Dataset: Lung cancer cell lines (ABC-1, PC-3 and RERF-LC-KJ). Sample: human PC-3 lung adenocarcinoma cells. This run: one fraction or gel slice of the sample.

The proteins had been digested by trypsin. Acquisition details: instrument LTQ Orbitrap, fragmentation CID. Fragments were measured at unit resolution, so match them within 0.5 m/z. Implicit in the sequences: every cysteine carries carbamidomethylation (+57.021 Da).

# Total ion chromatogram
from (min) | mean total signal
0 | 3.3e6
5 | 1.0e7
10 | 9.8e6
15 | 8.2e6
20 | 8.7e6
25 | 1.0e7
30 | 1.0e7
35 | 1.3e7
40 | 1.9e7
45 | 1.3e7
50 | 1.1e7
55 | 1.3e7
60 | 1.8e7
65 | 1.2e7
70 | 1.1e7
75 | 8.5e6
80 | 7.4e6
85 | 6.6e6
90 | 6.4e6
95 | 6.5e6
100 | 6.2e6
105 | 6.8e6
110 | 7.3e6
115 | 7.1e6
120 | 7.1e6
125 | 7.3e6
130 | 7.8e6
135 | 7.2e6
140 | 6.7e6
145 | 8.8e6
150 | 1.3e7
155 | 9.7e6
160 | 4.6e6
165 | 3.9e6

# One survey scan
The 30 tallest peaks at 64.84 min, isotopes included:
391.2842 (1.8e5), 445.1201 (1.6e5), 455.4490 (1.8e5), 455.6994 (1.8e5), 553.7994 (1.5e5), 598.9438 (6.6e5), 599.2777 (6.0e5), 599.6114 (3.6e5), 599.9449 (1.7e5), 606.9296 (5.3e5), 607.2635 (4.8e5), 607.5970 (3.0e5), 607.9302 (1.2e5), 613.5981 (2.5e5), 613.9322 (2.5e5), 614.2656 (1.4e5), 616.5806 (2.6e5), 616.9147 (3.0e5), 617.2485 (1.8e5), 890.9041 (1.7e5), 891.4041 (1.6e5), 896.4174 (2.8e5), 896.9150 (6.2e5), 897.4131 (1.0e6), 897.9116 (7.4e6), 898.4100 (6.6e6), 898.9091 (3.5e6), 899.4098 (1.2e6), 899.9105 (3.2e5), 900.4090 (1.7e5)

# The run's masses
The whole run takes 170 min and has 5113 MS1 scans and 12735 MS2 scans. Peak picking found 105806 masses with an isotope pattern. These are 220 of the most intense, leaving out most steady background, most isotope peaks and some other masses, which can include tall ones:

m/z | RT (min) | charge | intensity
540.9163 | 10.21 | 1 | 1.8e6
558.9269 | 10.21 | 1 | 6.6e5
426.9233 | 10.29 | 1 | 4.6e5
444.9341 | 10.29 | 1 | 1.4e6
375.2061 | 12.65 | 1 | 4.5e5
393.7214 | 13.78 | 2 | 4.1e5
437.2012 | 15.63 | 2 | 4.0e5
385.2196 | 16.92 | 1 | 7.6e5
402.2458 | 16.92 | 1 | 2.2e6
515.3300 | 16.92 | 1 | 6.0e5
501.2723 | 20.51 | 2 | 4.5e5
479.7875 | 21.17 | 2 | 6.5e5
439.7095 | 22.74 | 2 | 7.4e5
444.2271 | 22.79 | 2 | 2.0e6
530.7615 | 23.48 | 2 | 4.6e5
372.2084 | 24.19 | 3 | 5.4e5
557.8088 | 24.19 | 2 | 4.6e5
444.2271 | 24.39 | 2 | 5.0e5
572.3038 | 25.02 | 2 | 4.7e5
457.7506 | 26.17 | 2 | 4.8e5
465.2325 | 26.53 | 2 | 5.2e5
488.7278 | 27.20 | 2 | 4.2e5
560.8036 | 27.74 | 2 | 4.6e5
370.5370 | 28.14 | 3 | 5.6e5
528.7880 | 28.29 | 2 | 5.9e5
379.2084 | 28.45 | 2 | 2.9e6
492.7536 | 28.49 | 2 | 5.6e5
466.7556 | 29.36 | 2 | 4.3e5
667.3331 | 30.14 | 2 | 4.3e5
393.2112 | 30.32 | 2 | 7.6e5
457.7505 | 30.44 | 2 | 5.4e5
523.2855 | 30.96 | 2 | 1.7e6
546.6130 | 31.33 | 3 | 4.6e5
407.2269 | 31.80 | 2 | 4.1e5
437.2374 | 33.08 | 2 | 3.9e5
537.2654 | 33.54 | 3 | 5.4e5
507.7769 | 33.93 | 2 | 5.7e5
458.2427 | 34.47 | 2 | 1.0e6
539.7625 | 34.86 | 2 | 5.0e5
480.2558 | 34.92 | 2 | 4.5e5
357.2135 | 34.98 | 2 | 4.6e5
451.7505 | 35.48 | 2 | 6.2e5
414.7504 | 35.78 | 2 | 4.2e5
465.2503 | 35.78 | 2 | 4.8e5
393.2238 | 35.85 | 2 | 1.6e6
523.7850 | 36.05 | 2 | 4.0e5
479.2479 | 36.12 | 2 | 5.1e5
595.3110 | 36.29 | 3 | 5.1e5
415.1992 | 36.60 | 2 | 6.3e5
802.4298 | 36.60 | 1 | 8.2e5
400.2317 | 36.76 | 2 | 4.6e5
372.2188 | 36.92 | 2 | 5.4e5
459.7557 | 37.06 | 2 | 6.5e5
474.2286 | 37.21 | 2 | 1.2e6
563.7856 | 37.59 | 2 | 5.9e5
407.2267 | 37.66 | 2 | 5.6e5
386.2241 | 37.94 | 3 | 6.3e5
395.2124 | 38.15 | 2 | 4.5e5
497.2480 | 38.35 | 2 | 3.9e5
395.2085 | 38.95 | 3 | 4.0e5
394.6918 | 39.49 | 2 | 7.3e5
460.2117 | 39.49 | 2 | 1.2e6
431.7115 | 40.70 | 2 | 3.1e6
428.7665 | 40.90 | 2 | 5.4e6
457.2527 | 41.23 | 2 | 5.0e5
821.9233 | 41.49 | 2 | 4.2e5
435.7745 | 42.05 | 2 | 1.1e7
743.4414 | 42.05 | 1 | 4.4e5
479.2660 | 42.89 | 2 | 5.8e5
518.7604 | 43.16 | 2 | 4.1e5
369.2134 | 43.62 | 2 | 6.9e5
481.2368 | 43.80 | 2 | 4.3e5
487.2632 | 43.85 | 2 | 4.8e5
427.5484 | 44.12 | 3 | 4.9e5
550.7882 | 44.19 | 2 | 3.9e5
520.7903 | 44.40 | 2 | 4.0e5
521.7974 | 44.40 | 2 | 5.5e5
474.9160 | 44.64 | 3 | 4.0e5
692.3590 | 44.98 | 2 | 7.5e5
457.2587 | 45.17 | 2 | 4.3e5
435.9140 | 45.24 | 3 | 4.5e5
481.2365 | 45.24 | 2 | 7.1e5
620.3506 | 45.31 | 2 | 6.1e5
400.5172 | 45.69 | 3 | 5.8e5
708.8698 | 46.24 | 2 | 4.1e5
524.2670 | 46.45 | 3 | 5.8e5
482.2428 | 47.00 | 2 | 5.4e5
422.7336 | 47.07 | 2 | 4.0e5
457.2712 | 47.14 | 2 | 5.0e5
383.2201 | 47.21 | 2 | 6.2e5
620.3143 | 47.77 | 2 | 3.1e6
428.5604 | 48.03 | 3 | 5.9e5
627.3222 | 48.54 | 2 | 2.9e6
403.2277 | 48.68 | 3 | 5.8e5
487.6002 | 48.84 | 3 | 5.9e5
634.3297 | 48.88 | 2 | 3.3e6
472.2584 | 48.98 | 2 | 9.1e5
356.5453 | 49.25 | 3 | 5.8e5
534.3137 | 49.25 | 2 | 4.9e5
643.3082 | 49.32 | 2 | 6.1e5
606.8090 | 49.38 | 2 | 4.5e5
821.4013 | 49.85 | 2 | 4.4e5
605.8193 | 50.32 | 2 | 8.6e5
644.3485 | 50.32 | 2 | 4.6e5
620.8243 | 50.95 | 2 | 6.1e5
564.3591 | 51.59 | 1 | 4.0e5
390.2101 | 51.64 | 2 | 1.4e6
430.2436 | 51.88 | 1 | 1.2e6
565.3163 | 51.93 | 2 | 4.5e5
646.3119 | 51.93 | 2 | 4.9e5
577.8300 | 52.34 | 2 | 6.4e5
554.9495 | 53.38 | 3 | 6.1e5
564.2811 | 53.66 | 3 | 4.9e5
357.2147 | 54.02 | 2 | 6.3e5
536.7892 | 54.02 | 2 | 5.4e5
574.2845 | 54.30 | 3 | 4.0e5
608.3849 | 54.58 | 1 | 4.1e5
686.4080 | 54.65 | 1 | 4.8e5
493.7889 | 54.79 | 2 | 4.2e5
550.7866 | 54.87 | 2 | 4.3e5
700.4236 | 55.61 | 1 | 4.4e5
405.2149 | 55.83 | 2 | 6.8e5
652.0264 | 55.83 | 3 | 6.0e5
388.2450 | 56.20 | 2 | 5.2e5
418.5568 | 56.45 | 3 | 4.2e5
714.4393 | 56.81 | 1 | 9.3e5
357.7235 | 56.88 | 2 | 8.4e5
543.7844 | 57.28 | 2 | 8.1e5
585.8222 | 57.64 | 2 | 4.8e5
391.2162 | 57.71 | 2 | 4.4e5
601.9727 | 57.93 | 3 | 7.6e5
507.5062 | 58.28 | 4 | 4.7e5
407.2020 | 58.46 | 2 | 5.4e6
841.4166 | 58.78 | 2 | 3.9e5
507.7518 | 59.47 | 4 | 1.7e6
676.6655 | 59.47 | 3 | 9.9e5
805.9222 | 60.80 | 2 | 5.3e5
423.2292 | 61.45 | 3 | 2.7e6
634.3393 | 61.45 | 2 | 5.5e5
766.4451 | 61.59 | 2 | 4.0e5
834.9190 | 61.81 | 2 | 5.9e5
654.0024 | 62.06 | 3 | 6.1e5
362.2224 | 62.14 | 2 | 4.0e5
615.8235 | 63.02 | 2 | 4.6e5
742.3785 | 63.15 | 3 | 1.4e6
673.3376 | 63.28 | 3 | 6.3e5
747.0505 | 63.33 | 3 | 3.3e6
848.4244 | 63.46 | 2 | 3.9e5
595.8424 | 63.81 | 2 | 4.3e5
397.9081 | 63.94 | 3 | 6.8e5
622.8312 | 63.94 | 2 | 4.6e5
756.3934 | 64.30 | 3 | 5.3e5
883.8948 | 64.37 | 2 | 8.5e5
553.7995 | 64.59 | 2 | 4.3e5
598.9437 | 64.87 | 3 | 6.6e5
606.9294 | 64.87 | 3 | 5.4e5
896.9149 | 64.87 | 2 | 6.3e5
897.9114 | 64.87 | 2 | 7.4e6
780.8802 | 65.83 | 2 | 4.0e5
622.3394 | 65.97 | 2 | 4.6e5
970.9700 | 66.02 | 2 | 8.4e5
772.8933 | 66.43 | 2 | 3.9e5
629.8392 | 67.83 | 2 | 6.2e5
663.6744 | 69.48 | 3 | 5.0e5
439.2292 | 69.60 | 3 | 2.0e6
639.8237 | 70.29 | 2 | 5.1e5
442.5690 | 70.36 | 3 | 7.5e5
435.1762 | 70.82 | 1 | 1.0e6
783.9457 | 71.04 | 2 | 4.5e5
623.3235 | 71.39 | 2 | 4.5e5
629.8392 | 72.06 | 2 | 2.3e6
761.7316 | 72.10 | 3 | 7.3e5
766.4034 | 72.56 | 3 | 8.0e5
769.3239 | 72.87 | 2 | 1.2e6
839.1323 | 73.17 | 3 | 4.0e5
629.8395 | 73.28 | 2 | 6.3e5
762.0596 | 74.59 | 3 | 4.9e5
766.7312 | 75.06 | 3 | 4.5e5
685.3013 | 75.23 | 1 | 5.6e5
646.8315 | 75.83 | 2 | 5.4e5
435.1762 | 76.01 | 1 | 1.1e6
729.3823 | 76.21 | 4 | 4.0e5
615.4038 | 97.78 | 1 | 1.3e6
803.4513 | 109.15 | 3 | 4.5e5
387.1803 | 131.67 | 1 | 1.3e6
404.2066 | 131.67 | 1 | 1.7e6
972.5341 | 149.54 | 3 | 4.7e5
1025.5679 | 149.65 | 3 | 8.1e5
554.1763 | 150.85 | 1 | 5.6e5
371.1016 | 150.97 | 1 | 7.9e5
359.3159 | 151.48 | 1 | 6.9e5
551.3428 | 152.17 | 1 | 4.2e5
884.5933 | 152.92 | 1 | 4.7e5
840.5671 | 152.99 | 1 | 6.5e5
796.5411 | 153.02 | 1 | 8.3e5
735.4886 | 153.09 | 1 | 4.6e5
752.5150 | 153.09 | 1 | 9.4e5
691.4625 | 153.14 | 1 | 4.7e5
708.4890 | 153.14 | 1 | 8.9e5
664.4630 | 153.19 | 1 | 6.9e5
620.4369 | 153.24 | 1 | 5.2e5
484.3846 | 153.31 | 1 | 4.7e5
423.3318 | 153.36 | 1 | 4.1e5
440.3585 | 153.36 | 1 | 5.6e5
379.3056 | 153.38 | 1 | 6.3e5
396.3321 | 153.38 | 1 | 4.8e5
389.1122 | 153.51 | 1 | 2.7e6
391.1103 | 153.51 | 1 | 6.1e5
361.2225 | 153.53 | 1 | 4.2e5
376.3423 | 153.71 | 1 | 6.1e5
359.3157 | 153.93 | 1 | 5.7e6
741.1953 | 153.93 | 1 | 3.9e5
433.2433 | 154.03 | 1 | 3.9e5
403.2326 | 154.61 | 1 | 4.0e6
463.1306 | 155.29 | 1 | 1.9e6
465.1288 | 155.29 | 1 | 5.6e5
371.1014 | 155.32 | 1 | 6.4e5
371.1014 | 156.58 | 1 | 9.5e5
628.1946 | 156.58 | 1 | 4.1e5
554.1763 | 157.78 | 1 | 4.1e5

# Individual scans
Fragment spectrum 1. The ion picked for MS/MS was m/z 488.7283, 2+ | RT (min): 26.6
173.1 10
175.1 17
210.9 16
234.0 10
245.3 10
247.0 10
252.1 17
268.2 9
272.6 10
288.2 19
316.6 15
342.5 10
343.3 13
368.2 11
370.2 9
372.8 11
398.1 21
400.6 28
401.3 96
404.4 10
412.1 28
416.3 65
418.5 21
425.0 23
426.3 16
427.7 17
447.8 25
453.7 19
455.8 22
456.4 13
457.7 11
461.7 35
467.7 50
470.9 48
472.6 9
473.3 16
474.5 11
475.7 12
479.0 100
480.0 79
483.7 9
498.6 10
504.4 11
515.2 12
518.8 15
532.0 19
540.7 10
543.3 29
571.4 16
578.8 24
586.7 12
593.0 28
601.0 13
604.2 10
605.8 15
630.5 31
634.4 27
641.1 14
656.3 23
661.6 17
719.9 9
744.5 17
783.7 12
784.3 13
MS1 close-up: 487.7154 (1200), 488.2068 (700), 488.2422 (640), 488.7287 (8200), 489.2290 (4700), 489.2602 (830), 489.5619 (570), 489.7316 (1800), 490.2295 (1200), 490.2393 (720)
Proposed peptide: EDAGGMIQR [0.95]
Annotated peaks: 175.1 [y1], 288.2 [a3], 412.1 [b5-H2O], 416.3 [y3], 543.3 [b6-H2O], 604.2 [y5], 656.3 [b7-H2O], 784.3 [b8-H2O]

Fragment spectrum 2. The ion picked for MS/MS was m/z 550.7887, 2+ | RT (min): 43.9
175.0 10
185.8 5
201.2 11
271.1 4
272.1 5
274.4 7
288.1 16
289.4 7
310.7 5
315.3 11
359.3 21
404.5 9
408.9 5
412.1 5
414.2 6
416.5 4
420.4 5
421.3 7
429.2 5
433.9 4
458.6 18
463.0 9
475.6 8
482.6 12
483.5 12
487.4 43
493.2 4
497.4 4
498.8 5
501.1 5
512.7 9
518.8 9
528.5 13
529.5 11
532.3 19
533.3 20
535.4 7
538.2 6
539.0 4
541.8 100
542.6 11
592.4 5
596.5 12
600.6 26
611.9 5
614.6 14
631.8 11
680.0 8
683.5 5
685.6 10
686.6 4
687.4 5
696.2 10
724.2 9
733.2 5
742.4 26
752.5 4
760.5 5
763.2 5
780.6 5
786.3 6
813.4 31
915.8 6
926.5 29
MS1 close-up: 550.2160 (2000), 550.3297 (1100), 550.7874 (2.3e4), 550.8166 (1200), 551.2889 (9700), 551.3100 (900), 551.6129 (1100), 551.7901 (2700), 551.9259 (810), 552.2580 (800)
Proposed peptide: GGAEGELQALR [0.99]
Annotated peaks: 175.0 [y1], 288.1 [y2], 315.3 [b4], 359.3 [y3], 458.6 [y8++], 487.4 [y4], 501.1 [b6], 541.8 [precursor-H2O++], 600.6 [y5], 742.4 [b8], 813.4 [b9], 926.5 [b10]

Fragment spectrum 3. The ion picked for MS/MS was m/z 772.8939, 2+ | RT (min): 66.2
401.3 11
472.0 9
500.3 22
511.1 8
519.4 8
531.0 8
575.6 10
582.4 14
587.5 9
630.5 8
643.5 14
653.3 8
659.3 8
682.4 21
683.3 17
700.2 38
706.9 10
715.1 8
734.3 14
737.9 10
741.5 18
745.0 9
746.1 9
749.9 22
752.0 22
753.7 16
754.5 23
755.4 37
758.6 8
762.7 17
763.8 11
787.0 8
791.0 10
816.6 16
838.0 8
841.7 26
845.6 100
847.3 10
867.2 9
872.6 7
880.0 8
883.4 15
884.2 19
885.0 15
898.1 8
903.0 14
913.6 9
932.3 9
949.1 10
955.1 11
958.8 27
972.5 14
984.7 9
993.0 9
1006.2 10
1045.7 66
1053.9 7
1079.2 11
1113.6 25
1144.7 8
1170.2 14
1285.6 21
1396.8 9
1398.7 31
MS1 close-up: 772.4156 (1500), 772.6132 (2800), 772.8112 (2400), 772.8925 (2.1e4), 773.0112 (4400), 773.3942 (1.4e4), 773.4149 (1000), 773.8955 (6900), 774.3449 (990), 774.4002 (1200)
Proposed peptide: GEVDVSLANVEGDLK [0.99]
Annotated peaks: 401.3 [b4], 500.3 [b5], 587.5 [b6], 630.5 [y12++], 682.4 [b7-H2O], 700.2 [b7], 845.6 [y8], 958.8 [y9], 984.7 [b10], 1045.7 [y10], 1113.6 [b11], 1144.7 [y11], 1285.6 [b13], 1398.7 [b14]

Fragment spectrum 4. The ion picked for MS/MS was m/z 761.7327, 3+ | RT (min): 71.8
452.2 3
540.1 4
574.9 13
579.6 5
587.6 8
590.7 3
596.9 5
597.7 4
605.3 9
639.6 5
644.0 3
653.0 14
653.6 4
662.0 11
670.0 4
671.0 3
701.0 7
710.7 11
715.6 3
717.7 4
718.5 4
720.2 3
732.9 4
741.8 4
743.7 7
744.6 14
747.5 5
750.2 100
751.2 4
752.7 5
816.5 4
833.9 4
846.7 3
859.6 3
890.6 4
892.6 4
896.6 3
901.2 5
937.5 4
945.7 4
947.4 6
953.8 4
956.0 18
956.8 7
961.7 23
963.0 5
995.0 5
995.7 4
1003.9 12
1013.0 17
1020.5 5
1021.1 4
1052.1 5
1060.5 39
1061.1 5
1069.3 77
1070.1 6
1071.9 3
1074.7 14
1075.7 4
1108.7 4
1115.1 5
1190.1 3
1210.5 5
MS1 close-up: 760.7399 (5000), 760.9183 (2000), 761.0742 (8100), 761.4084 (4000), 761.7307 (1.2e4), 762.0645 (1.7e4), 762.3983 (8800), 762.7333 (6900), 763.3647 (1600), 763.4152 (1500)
Proposed peptide: IITHPNFNGNTLDNDIMLIK [0.99]
Annotated peaks: 605.3 [b11++], 653.0 [b12-H2O++ or y17+++], 662.0 [b12++], 710.7 [b13-H2O++ or b13-NH3++], 833.9 [b15++], 890.6 [b16++], 937.5 [b8], 956.0 [b17++], 961.7 [y8], 1003.9 [b18-H2O++ or b18-NH3++], 1013.0 [b18++], 1060.5 [b19-H2O++ or b19-NH3++], 1069.3 [b19++], 1074.7 [y9], 1075.7 [y9 isotope]

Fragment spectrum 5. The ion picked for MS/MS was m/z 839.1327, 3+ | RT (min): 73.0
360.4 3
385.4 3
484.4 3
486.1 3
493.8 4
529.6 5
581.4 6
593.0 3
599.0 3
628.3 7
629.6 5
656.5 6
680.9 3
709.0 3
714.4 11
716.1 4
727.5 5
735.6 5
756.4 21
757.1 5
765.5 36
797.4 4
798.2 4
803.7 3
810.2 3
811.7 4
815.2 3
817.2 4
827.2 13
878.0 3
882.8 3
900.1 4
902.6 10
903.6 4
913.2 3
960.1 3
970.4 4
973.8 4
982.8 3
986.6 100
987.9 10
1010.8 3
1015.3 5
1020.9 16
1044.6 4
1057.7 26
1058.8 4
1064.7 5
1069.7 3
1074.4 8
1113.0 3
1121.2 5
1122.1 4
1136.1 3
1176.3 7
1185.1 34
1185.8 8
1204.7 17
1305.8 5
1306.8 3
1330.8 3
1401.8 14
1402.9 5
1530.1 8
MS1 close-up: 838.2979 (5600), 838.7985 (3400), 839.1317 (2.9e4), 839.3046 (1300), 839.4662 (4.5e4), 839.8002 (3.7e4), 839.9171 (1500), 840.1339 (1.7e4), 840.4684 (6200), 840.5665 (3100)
Proposed peptide: VETGVLKPGMVVTFAPVNVTTEVK [0.90]
Annotated peaks: 493.8 [y9++], 581.4 [b6-H2O], 656.5 [b13++], 727.5 [b7], 756.4 [b15-H2O++], 765.5 [b15++], 986.6 [y9], 1020.9 [b20++], 1057.7 [y10], 1058.8 [y10 isotope], 1185.1 [b23++], 1204.7 [y11], 1305.8 [y12], 1306.8 [y12 isotope]

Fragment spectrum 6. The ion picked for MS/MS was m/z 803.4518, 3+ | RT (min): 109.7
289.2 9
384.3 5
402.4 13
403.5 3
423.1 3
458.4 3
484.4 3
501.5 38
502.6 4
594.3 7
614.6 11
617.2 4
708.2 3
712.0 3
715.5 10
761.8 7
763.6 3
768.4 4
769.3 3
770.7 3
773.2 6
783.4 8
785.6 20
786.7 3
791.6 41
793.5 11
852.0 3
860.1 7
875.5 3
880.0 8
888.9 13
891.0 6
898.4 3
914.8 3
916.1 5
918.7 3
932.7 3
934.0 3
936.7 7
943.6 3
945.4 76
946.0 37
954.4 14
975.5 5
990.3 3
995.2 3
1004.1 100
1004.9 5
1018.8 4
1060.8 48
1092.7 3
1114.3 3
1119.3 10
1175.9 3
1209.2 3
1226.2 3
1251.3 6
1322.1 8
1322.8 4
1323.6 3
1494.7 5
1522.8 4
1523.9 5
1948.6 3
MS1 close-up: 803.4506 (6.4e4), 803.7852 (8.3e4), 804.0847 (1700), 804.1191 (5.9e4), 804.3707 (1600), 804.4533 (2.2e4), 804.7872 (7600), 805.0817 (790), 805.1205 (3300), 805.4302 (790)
Proposed peptide: (carb)-KPLVIIAEDVDGEALSTLVLNR [0.35]
Annotated peaks: 289.2 [y2], 384.3 [y3-H2O], 402.4 [y3], 403.5 [y3 isotope], 458.4 [y8++], 484.4 [y4-NH3], 501.5 [y4], 502.6 [y4 isotope], 594.3 [b5], 614.6 [y5], 712.0 [b13++], 715.5 [y6], 785.6 [y7-NH3], 786.7 [y7-NH3 isotope], 888.9 [b17-H2O++], 898.4 [b17++], 954.4 [b18++], 995.2 [b19-H2O++], 1004.1 [b19++], 1060.8 [b20++], 1119.3 [y21++]

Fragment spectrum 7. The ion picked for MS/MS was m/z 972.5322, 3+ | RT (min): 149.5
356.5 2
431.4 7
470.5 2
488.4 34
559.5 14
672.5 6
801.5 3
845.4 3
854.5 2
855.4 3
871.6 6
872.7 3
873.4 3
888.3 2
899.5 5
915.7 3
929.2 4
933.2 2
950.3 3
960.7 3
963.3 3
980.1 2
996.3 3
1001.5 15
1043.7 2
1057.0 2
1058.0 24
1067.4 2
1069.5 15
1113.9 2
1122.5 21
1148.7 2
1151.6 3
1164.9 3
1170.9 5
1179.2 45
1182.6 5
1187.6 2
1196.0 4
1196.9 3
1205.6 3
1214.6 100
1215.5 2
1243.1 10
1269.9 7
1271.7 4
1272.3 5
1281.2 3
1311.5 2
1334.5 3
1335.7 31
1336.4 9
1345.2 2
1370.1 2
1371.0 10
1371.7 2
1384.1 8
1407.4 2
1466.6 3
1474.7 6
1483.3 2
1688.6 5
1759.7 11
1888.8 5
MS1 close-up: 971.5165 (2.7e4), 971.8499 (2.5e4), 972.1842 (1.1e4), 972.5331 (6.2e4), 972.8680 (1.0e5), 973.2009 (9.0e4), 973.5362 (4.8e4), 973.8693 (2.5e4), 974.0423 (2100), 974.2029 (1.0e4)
Proposed peptide: VGAGAPVYLAAVLEYLTAEILELAGNAAR [0.99]
Annotated peaks: 488.4 [y5], 559.5 [y6], 672.5 [y7], 801.5 [y8], 899.5 [b10], 1001.5 [b20++], 1058.0 [b21++], 1069.5 [b12], 1122.5 [b22++], 1179.2 [b23++], 1205.6 [b24-H2O++], 1214.6 [b24++], 1243.1 [b25++], 1271.7 [y24-H2O++], 1335.7 [b27++], 1371.0 [b28++ or y27-H2O++], 1474.7 [b15], 1759.7 [b18], 1888.8 [b19]

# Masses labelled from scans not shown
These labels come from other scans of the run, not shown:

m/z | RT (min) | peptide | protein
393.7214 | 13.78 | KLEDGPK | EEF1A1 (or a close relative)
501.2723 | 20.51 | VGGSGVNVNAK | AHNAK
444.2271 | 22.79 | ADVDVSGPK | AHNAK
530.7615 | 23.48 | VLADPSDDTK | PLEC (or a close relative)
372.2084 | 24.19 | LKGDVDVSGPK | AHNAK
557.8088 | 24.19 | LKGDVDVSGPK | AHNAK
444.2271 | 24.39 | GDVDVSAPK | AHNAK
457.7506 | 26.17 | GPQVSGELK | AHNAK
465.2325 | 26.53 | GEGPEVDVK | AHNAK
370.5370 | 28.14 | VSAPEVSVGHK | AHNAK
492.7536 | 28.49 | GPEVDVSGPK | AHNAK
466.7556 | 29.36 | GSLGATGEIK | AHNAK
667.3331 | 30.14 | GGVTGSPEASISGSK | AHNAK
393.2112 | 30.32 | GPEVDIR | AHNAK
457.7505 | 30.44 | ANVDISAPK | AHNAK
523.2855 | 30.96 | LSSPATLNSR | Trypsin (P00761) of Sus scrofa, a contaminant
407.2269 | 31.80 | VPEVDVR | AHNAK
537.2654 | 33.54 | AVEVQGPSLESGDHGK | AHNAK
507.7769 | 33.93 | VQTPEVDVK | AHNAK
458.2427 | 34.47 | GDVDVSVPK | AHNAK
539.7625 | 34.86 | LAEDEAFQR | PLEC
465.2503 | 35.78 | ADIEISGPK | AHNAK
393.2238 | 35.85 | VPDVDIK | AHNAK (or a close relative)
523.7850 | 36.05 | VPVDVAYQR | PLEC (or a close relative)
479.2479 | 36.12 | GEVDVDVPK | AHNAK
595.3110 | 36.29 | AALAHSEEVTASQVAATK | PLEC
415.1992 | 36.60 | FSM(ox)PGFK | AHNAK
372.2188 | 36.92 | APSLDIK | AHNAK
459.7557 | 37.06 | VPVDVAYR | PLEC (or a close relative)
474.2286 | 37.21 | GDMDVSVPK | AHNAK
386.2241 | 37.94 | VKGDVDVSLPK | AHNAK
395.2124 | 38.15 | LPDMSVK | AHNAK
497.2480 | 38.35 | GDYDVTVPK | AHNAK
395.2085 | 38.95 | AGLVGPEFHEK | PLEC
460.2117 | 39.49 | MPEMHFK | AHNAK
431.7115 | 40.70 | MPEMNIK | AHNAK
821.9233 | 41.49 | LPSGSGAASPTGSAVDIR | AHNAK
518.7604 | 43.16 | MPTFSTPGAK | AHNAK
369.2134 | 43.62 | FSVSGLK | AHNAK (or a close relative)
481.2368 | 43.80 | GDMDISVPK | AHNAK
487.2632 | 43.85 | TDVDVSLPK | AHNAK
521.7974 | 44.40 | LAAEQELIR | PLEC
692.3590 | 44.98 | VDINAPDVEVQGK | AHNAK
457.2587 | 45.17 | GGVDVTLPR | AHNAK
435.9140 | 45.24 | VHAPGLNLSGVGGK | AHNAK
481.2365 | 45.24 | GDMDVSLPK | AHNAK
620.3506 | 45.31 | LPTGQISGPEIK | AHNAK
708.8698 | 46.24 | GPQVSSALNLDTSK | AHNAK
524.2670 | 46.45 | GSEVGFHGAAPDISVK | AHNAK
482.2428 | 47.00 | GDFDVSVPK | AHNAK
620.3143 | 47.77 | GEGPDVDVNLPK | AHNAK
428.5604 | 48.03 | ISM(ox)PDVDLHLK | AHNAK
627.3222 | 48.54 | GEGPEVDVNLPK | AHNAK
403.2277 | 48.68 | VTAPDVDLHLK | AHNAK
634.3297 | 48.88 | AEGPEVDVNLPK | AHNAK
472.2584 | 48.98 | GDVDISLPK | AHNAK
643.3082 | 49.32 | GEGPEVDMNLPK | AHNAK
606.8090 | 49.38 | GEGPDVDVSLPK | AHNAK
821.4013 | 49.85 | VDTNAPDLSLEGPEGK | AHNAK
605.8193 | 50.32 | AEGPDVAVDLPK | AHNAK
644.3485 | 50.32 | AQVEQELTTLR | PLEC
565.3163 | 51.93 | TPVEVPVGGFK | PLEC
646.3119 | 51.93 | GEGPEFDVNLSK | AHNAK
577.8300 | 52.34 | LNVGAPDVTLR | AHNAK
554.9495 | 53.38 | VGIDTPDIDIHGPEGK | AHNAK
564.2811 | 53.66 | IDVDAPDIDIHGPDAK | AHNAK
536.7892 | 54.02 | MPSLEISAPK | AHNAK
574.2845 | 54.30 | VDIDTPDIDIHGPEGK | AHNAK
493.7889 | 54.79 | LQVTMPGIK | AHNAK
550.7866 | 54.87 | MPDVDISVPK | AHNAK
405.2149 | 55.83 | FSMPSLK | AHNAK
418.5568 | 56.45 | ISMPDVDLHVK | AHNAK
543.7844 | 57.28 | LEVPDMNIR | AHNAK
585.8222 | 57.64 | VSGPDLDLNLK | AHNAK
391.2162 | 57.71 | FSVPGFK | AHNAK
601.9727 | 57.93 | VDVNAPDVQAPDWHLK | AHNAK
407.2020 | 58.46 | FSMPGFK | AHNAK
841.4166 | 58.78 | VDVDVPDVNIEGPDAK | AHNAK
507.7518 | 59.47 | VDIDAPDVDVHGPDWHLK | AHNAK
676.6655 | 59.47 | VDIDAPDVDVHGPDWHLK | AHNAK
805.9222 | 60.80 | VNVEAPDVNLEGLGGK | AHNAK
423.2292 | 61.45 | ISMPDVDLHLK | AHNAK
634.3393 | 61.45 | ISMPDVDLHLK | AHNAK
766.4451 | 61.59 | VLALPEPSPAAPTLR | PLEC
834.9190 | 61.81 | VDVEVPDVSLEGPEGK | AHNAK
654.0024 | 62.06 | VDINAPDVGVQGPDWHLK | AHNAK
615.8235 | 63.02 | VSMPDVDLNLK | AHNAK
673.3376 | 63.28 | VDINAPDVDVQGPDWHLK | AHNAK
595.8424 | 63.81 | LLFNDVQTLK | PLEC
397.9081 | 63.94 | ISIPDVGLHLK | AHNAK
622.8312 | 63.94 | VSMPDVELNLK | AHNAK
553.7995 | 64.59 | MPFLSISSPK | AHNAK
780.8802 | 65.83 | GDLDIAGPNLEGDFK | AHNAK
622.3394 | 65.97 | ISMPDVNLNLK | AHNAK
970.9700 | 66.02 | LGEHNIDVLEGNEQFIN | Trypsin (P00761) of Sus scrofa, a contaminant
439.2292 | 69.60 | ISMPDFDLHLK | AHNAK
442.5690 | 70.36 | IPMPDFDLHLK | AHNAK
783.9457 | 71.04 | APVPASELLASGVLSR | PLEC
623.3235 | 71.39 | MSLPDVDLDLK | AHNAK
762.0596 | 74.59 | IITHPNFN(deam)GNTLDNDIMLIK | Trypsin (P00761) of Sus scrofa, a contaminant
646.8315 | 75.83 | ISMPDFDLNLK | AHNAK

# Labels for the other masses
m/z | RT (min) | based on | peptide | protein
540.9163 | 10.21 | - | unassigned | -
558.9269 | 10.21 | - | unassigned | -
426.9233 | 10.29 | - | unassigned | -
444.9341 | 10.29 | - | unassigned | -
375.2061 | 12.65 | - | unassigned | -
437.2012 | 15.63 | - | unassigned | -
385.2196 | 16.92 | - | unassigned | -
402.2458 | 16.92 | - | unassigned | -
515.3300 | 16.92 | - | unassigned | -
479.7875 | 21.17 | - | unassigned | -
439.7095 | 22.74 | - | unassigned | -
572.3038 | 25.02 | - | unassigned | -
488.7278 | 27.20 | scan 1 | EDAGGMIQR | GCN1
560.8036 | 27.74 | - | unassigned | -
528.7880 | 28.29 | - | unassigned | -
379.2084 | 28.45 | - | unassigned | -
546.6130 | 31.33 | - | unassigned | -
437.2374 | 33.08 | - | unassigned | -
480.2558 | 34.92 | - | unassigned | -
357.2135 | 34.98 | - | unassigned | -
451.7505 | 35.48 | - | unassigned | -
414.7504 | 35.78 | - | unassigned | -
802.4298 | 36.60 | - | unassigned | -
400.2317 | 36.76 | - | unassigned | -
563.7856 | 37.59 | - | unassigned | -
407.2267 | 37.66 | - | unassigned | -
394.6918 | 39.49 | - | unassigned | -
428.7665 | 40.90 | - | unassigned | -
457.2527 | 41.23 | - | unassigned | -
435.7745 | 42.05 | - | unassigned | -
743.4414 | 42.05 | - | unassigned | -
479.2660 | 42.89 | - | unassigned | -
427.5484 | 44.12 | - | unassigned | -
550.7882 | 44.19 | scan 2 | GGAEGELQALR | PLEC
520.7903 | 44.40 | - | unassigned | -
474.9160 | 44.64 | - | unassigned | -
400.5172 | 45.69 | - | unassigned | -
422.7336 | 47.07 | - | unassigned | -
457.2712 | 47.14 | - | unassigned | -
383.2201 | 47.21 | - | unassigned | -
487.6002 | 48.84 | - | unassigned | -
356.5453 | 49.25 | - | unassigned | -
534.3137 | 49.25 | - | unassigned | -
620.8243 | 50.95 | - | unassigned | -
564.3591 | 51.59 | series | probably a PEG-type polymer or detergent, one of a series with steps of C2H4O | -
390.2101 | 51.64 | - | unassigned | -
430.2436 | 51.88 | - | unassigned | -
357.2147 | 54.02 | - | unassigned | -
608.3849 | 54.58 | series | probably a PEG-type polymer or detergent, one of a series with steps of C2H4O | -
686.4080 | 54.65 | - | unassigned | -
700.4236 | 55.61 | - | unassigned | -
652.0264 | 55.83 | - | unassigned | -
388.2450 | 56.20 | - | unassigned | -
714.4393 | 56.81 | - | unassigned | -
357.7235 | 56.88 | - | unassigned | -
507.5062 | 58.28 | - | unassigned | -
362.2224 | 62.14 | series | probably a PEG-type polymer or detergent, one of a series with steps of C2H4O | -
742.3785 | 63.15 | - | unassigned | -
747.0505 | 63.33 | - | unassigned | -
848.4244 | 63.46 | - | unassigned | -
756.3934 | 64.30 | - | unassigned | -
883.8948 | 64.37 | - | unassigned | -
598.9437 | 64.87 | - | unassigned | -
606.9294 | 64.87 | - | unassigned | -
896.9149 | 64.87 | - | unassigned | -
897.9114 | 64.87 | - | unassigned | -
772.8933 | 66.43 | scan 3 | GEVDVSLANVEGDLK | AHNAK
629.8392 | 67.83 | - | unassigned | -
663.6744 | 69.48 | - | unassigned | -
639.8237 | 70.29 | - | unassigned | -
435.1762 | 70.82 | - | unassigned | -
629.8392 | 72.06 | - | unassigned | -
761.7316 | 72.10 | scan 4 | IITHPNFNGNTLDNDIMLIK | Trypsin (P00761) of Sus scrofa, a contaminant
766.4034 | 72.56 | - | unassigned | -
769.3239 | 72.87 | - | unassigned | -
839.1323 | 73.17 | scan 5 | VETGVLKPGMVVTFAPVNVTTEVK | EEF1A1 (or a close relative)
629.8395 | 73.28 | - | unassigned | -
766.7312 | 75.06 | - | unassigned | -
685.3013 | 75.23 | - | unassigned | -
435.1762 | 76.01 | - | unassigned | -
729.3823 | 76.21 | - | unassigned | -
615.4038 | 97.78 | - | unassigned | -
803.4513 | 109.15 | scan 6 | (carb)-KPLVIIAEDVDGEALSTLVLNR (only a guess) | HSPD1, if the peptide is right
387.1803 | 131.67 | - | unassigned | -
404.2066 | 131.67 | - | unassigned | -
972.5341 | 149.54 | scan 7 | VGAGAPVYLAAVLEYLTAEILELAGNAAR | H2AC6 (or a close relative)
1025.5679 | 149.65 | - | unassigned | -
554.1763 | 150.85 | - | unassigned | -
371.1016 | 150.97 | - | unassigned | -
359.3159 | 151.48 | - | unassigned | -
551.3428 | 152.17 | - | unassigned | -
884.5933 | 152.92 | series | probably a PEG-type polymer or detergent, one of a series with steps of C2H4O | -
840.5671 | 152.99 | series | probably a PEG-type polymer or detergent, one of a series with steps of C2H4O | -
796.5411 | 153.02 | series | probably a PEG-type polymer or detergent, one of a series with steps of C2H4O | -
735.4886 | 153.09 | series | probably a PEG-type polymer or detergent, one of a series with steps of C2H4O | -
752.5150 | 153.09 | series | probably a PEG-type polymer or detergent, one of a series with steps of C2H4O | -
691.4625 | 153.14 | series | probably a PEG-type polymer or detergent, one of a series with steps of C2H4O | -
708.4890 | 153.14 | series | probably a PEG-type polymer or detergent, one of a series with steps of C2H4O | -
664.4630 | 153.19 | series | probably a PEG-type polymer or detergent, one of a series with steps of C2H4O | -
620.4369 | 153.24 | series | probably a PEG-type polymer or detergent, one of a series with steps of C2H4O | -
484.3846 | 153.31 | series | probably a PEG-type polymer or detergent, one of a series with steps of C2H4O | -
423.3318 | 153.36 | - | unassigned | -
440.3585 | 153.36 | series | probably a PEG-type polymer or detergent, one of a series with steps of C2H4O | -
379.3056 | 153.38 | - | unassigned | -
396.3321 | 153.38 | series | probably a PEG-type polymer or detergent, one of a series with steps of C2H4O | -
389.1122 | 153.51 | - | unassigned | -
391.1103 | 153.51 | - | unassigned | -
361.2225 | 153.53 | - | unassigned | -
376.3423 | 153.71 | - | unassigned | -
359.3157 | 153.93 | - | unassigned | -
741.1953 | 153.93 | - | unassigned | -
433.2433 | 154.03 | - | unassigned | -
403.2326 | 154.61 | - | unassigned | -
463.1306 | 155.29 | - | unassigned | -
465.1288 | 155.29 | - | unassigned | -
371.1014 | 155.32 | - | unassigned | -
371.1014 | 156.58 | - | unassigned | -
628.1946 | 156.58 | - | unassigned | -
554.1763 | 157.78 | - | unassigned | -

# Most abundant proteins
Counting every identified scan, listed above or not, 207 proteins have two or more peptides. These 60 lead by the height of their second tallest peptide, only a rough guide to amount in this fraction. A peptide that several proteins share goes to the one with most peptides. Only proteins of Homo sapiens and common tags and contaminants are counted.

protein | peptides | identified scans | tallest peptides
Neuroblast differentiation-associated protein AHNAK (AHNAK, Q09666) | 211 | 337 | 5.4e6 3.8e6 3.3e6
Trypsin (P00761, Sus scrofa), a common contaminant | 6 | 21 | 7.7e6 2.2e6 1.7e6
Elongation factor 1-alpha 1 (EEF1A1, P68104) (or a close relative) | 11 | 17 | 8.6e5 8.5e5 4.6e5
Ubiquitin-ribosomal protein eL40 fusion protein (UBA52, P62987) (or a close relative) | 2 | 3 | 9.0e5 5.8e5
Plectin (PLEC, Q15149) | 180 | 218 | 6.5e5 5.5e5 5.4e5
Actin, cytoplasmic 2 (ACTG1, P63261) | 15 | 21 | 3.8e5 3.8e5 2.9e5
Solute carrier family 2, facilitated glucose transporter member 3 (SLC2A3, P11169) | 7 | 9 | 3.5e5 3.0e5 1.8e5
Heat shock protein HSP 90-beta (HSP90AB1, P08238) | 19 | 37 | 2.9e5 2.8e5 2.5e5
Neutral amino acid transporter B(0) (SLC1A5, Q15758) | 4 | 4 | 3.0e5 2.8e5 5.7e4
Cytoplasmic dynein 1 heavy chain 1 (DYNC1H1, Q14204) | 118 | 127 | 2.7e5 2.5e5 2.3e5
60 kDa heat shock protein, mitochondrial (HSPD1, P10809) | 8 | 14 | 4.5e5 2.5e5 1.9e5
Protein S100-A6 (S100A6, P06703) | 5 | 9 | 2.5e5 2.5e5 1.4e5
Fatty acid synthase (FASN, P49327) | 43 | 46 | 2.7e5 2.4e5 1.8e5
Solute carrier family 25 member 3 (SLC25A3, Q00325) | 4 | 6 | 3.8e5 2.4e5 1.3e5
Protein ERGIC-53 (LMAN1, P49257) | 9 | 11 | 3.0e5 2.2e5 1.6e5
Reticulon-4 (RTN4, Q9NQC3) | 9 | 10 | 2.7e5 2.0e5 5.2e4
Sodium/potassium-transporting ATPase subunit alpha-1 (ATP1A1, P05023) | 17 | 19 | 2.8e5 1.9e5 1.5e5
Transketolase (TKT, P29401) | 11 | 16 | 2.2e5 1.8e5 1.1e5
Pyruvate kinase PKM (PKM, P14618) | 18 | 21 | 1.7e5 1.6e5 1.2e5
Heat shock cognate 71 kDa protein (HSPA8, P11142) | 14 | 26 | 1.5e5 1.4e5 1.0e5
Histone H4 (H4C1, P62805) | 4 | 5 | 2.1e5 1.4e5 1.0e5
Epiplakin (EPPK1, P58107) | 29 | 32 | 1.4e5 1.3e5 9.4e4
ADP/ATP translocase 2 (SLC25A5, P05141) | 3 | 4 | 1.5e5 1.3e5 7.5e4
DNA-dependent protein kinase catalytic subunit (PRKDC, P78527) | 45 | 48 | 1.2e5 1.2e5 1.1e5
L-lactate dehydrogenase A chain (LDHA, P00338) | 8 | 37 | 1.7e5 1.2e5 7.5e4
Serine/arginine repetitive matrix protein 2 (SRRM2, Q9UQ35) | 23 | 23 | 1.5e5 1.2e5 1.2e5
Claudin-6 (CLDN6, P56747) | 3 | 3 | 1.7e5 1.2e5 6.7e4
Dolichyl-diphosphooligosaccharide--protein glycosyltransferase subunit 1 (RPN1, P04843) | 12 | 12 | 1.0e5 1.0e5 9.5e4
Annexin A2 (ANXA2, P07355) | 10 | 10 | 1.3e5 1.0e5 8.8e4
Histone H3.2 (H3C15, Q71DI3) | 2 | 3 | 2.0e5 1.0e5
Transmembrane protein 205 (TMEM205, Q6UW68) | 2 | 2 | 1.7e5 9.7e4
Ribosome-binding protein 1 (RRBP1, Q9P2E9) | 23 | 23 | 1.0e5 9.4e4 9.3e4
L-lactate dehydrogenase B chain (LDHB, P07195) | 7 | 10 | 1.1e5 9.3e4 5.5e4
B-cell receptor-associated protein 31 (BCAP31, P51572) | 5 | 5 | 9.3e4 8.7e4 8.1e4
Myosin-9 (MYH9, P35579) | 35 | 39 | 1.1e5 8.5e4 7.8e4
E3 ubiquitin-protein ligase HUWE1 (HUWE1, Q7Z6Z7) | 33 | 34 | 8.8e4 8.5e4 7.9e4
Solute carrier family 2, facilitated glucose transporter member 1 (SLC2A1, P11166) | 3 | 4 | 1.0e5 8.4e4 7.5e4
Glyceraldehyde-3-phosphate dehydrogenase (GAPDH, P04406) | 5 | 7 | 1.5e5 8.1e4 4.5e4
Filamin-B (FLNB, O75369) | 48 | 48 | 9.4e4 7.9e4 6.6e4
Transmembrane 9 superfamily member 3 (TM9SF3, Q9HD45) | 2 | 2 | 7.9e4 7.9e4
A-kinase anchor protein 12 (AKAP12, Q02952) | 16 | 16 | 7.8e4 7.8e4 7.2e4
Sarcoplasmic/endoplasmic reticulum calcium ATPase 2 (ATP2A2, P16615) | 12 | 12 | 9.8e4 7.8e4 5.7e4
7-dehydrocholesterol reductase (DHCR7, Q9UBM7) | 3 | 4 | 1.4e5 7.8e4 4.5e4
Coatomer subunit beta' (COPB2, P35606) | 10 | 10 | 9.5e4 7.0e4 4.7e4
Amino acid transporter heavy chain SLC3A2 (SLC3A2, P08195) | 10 | 10 | 7.7e4 6.9e4 6.5e4
Dolichyl-diphosphooligosaccharide--protein glycosyltransferase subunit STT3A (STT3A, P46977) | 4 | 4 | 7.1e4 6.9e4 6.1e4
Ras GTPase-activating-like protein IQGAP1 (IQGAP1, P46940) | 22 | 23 | 7.2e4 6.8e4 6.7e4
Protein SON (SON, P18583) | 9 | 10 | 8.2e4 6.7e4 5.7e4
Protein PRRC2C (PRRC2C, Q9Y520) | 18 | 19 | 6.8e4 6.6e4 5.4e4
Microtubule-associated protein 1B (MAP1B, P46821) | 32 | 33 | 7.5e4 6.4e4 5.6e4
Very-long-chain enoyl-CoA reductase (TECR, Q9NZ01) | 2 | 2 | 1.4e5 6.3e4
Transmembrane emp24 domain-containing protein 10 (TMED10, P49755) | 2 | 2 | 8.6e4 6.1e4
E3 SUMO-protein ligase RanBP2 (RANBP2, P49792) | 26 | 26 | 7.4e4 6.0e4 4.5e4
ATP-dependent RNA helicase A (DHX9, Q08211) | 17 | 17 | 5.9e4 5.5e4 4.7e4
Alpha-actinin-4 (ACTN4, O43707) | 15 | 15 | 6.7e4 5.5e4 5.1e4
Heat shock protein HSP 90-alpha (HSP90AA1, P07900) | 11 | 15 | 1.7e5 5.5e4 5.1e4
Multifunctional protein CAD (CAD, P27708) | 13 | 13 | 5.8e4 5.5e4 3.7e4
Endoplasmin (HSP90B1, P14625) | 10 | 10 | 6.1e4 5.4e4 4.3e4
Protein transport protein Sec61 subunit alpha isoform 1 (SEC61A1, P61619) | 3 | 3 | 7.6e4 5.4e4 0
Very-long-chain (3R)-3-hydroxyacyl-CoA dehydratase 3 (HACD3, Q9P035) | 2 | 2 | 8.2e4 5.3e4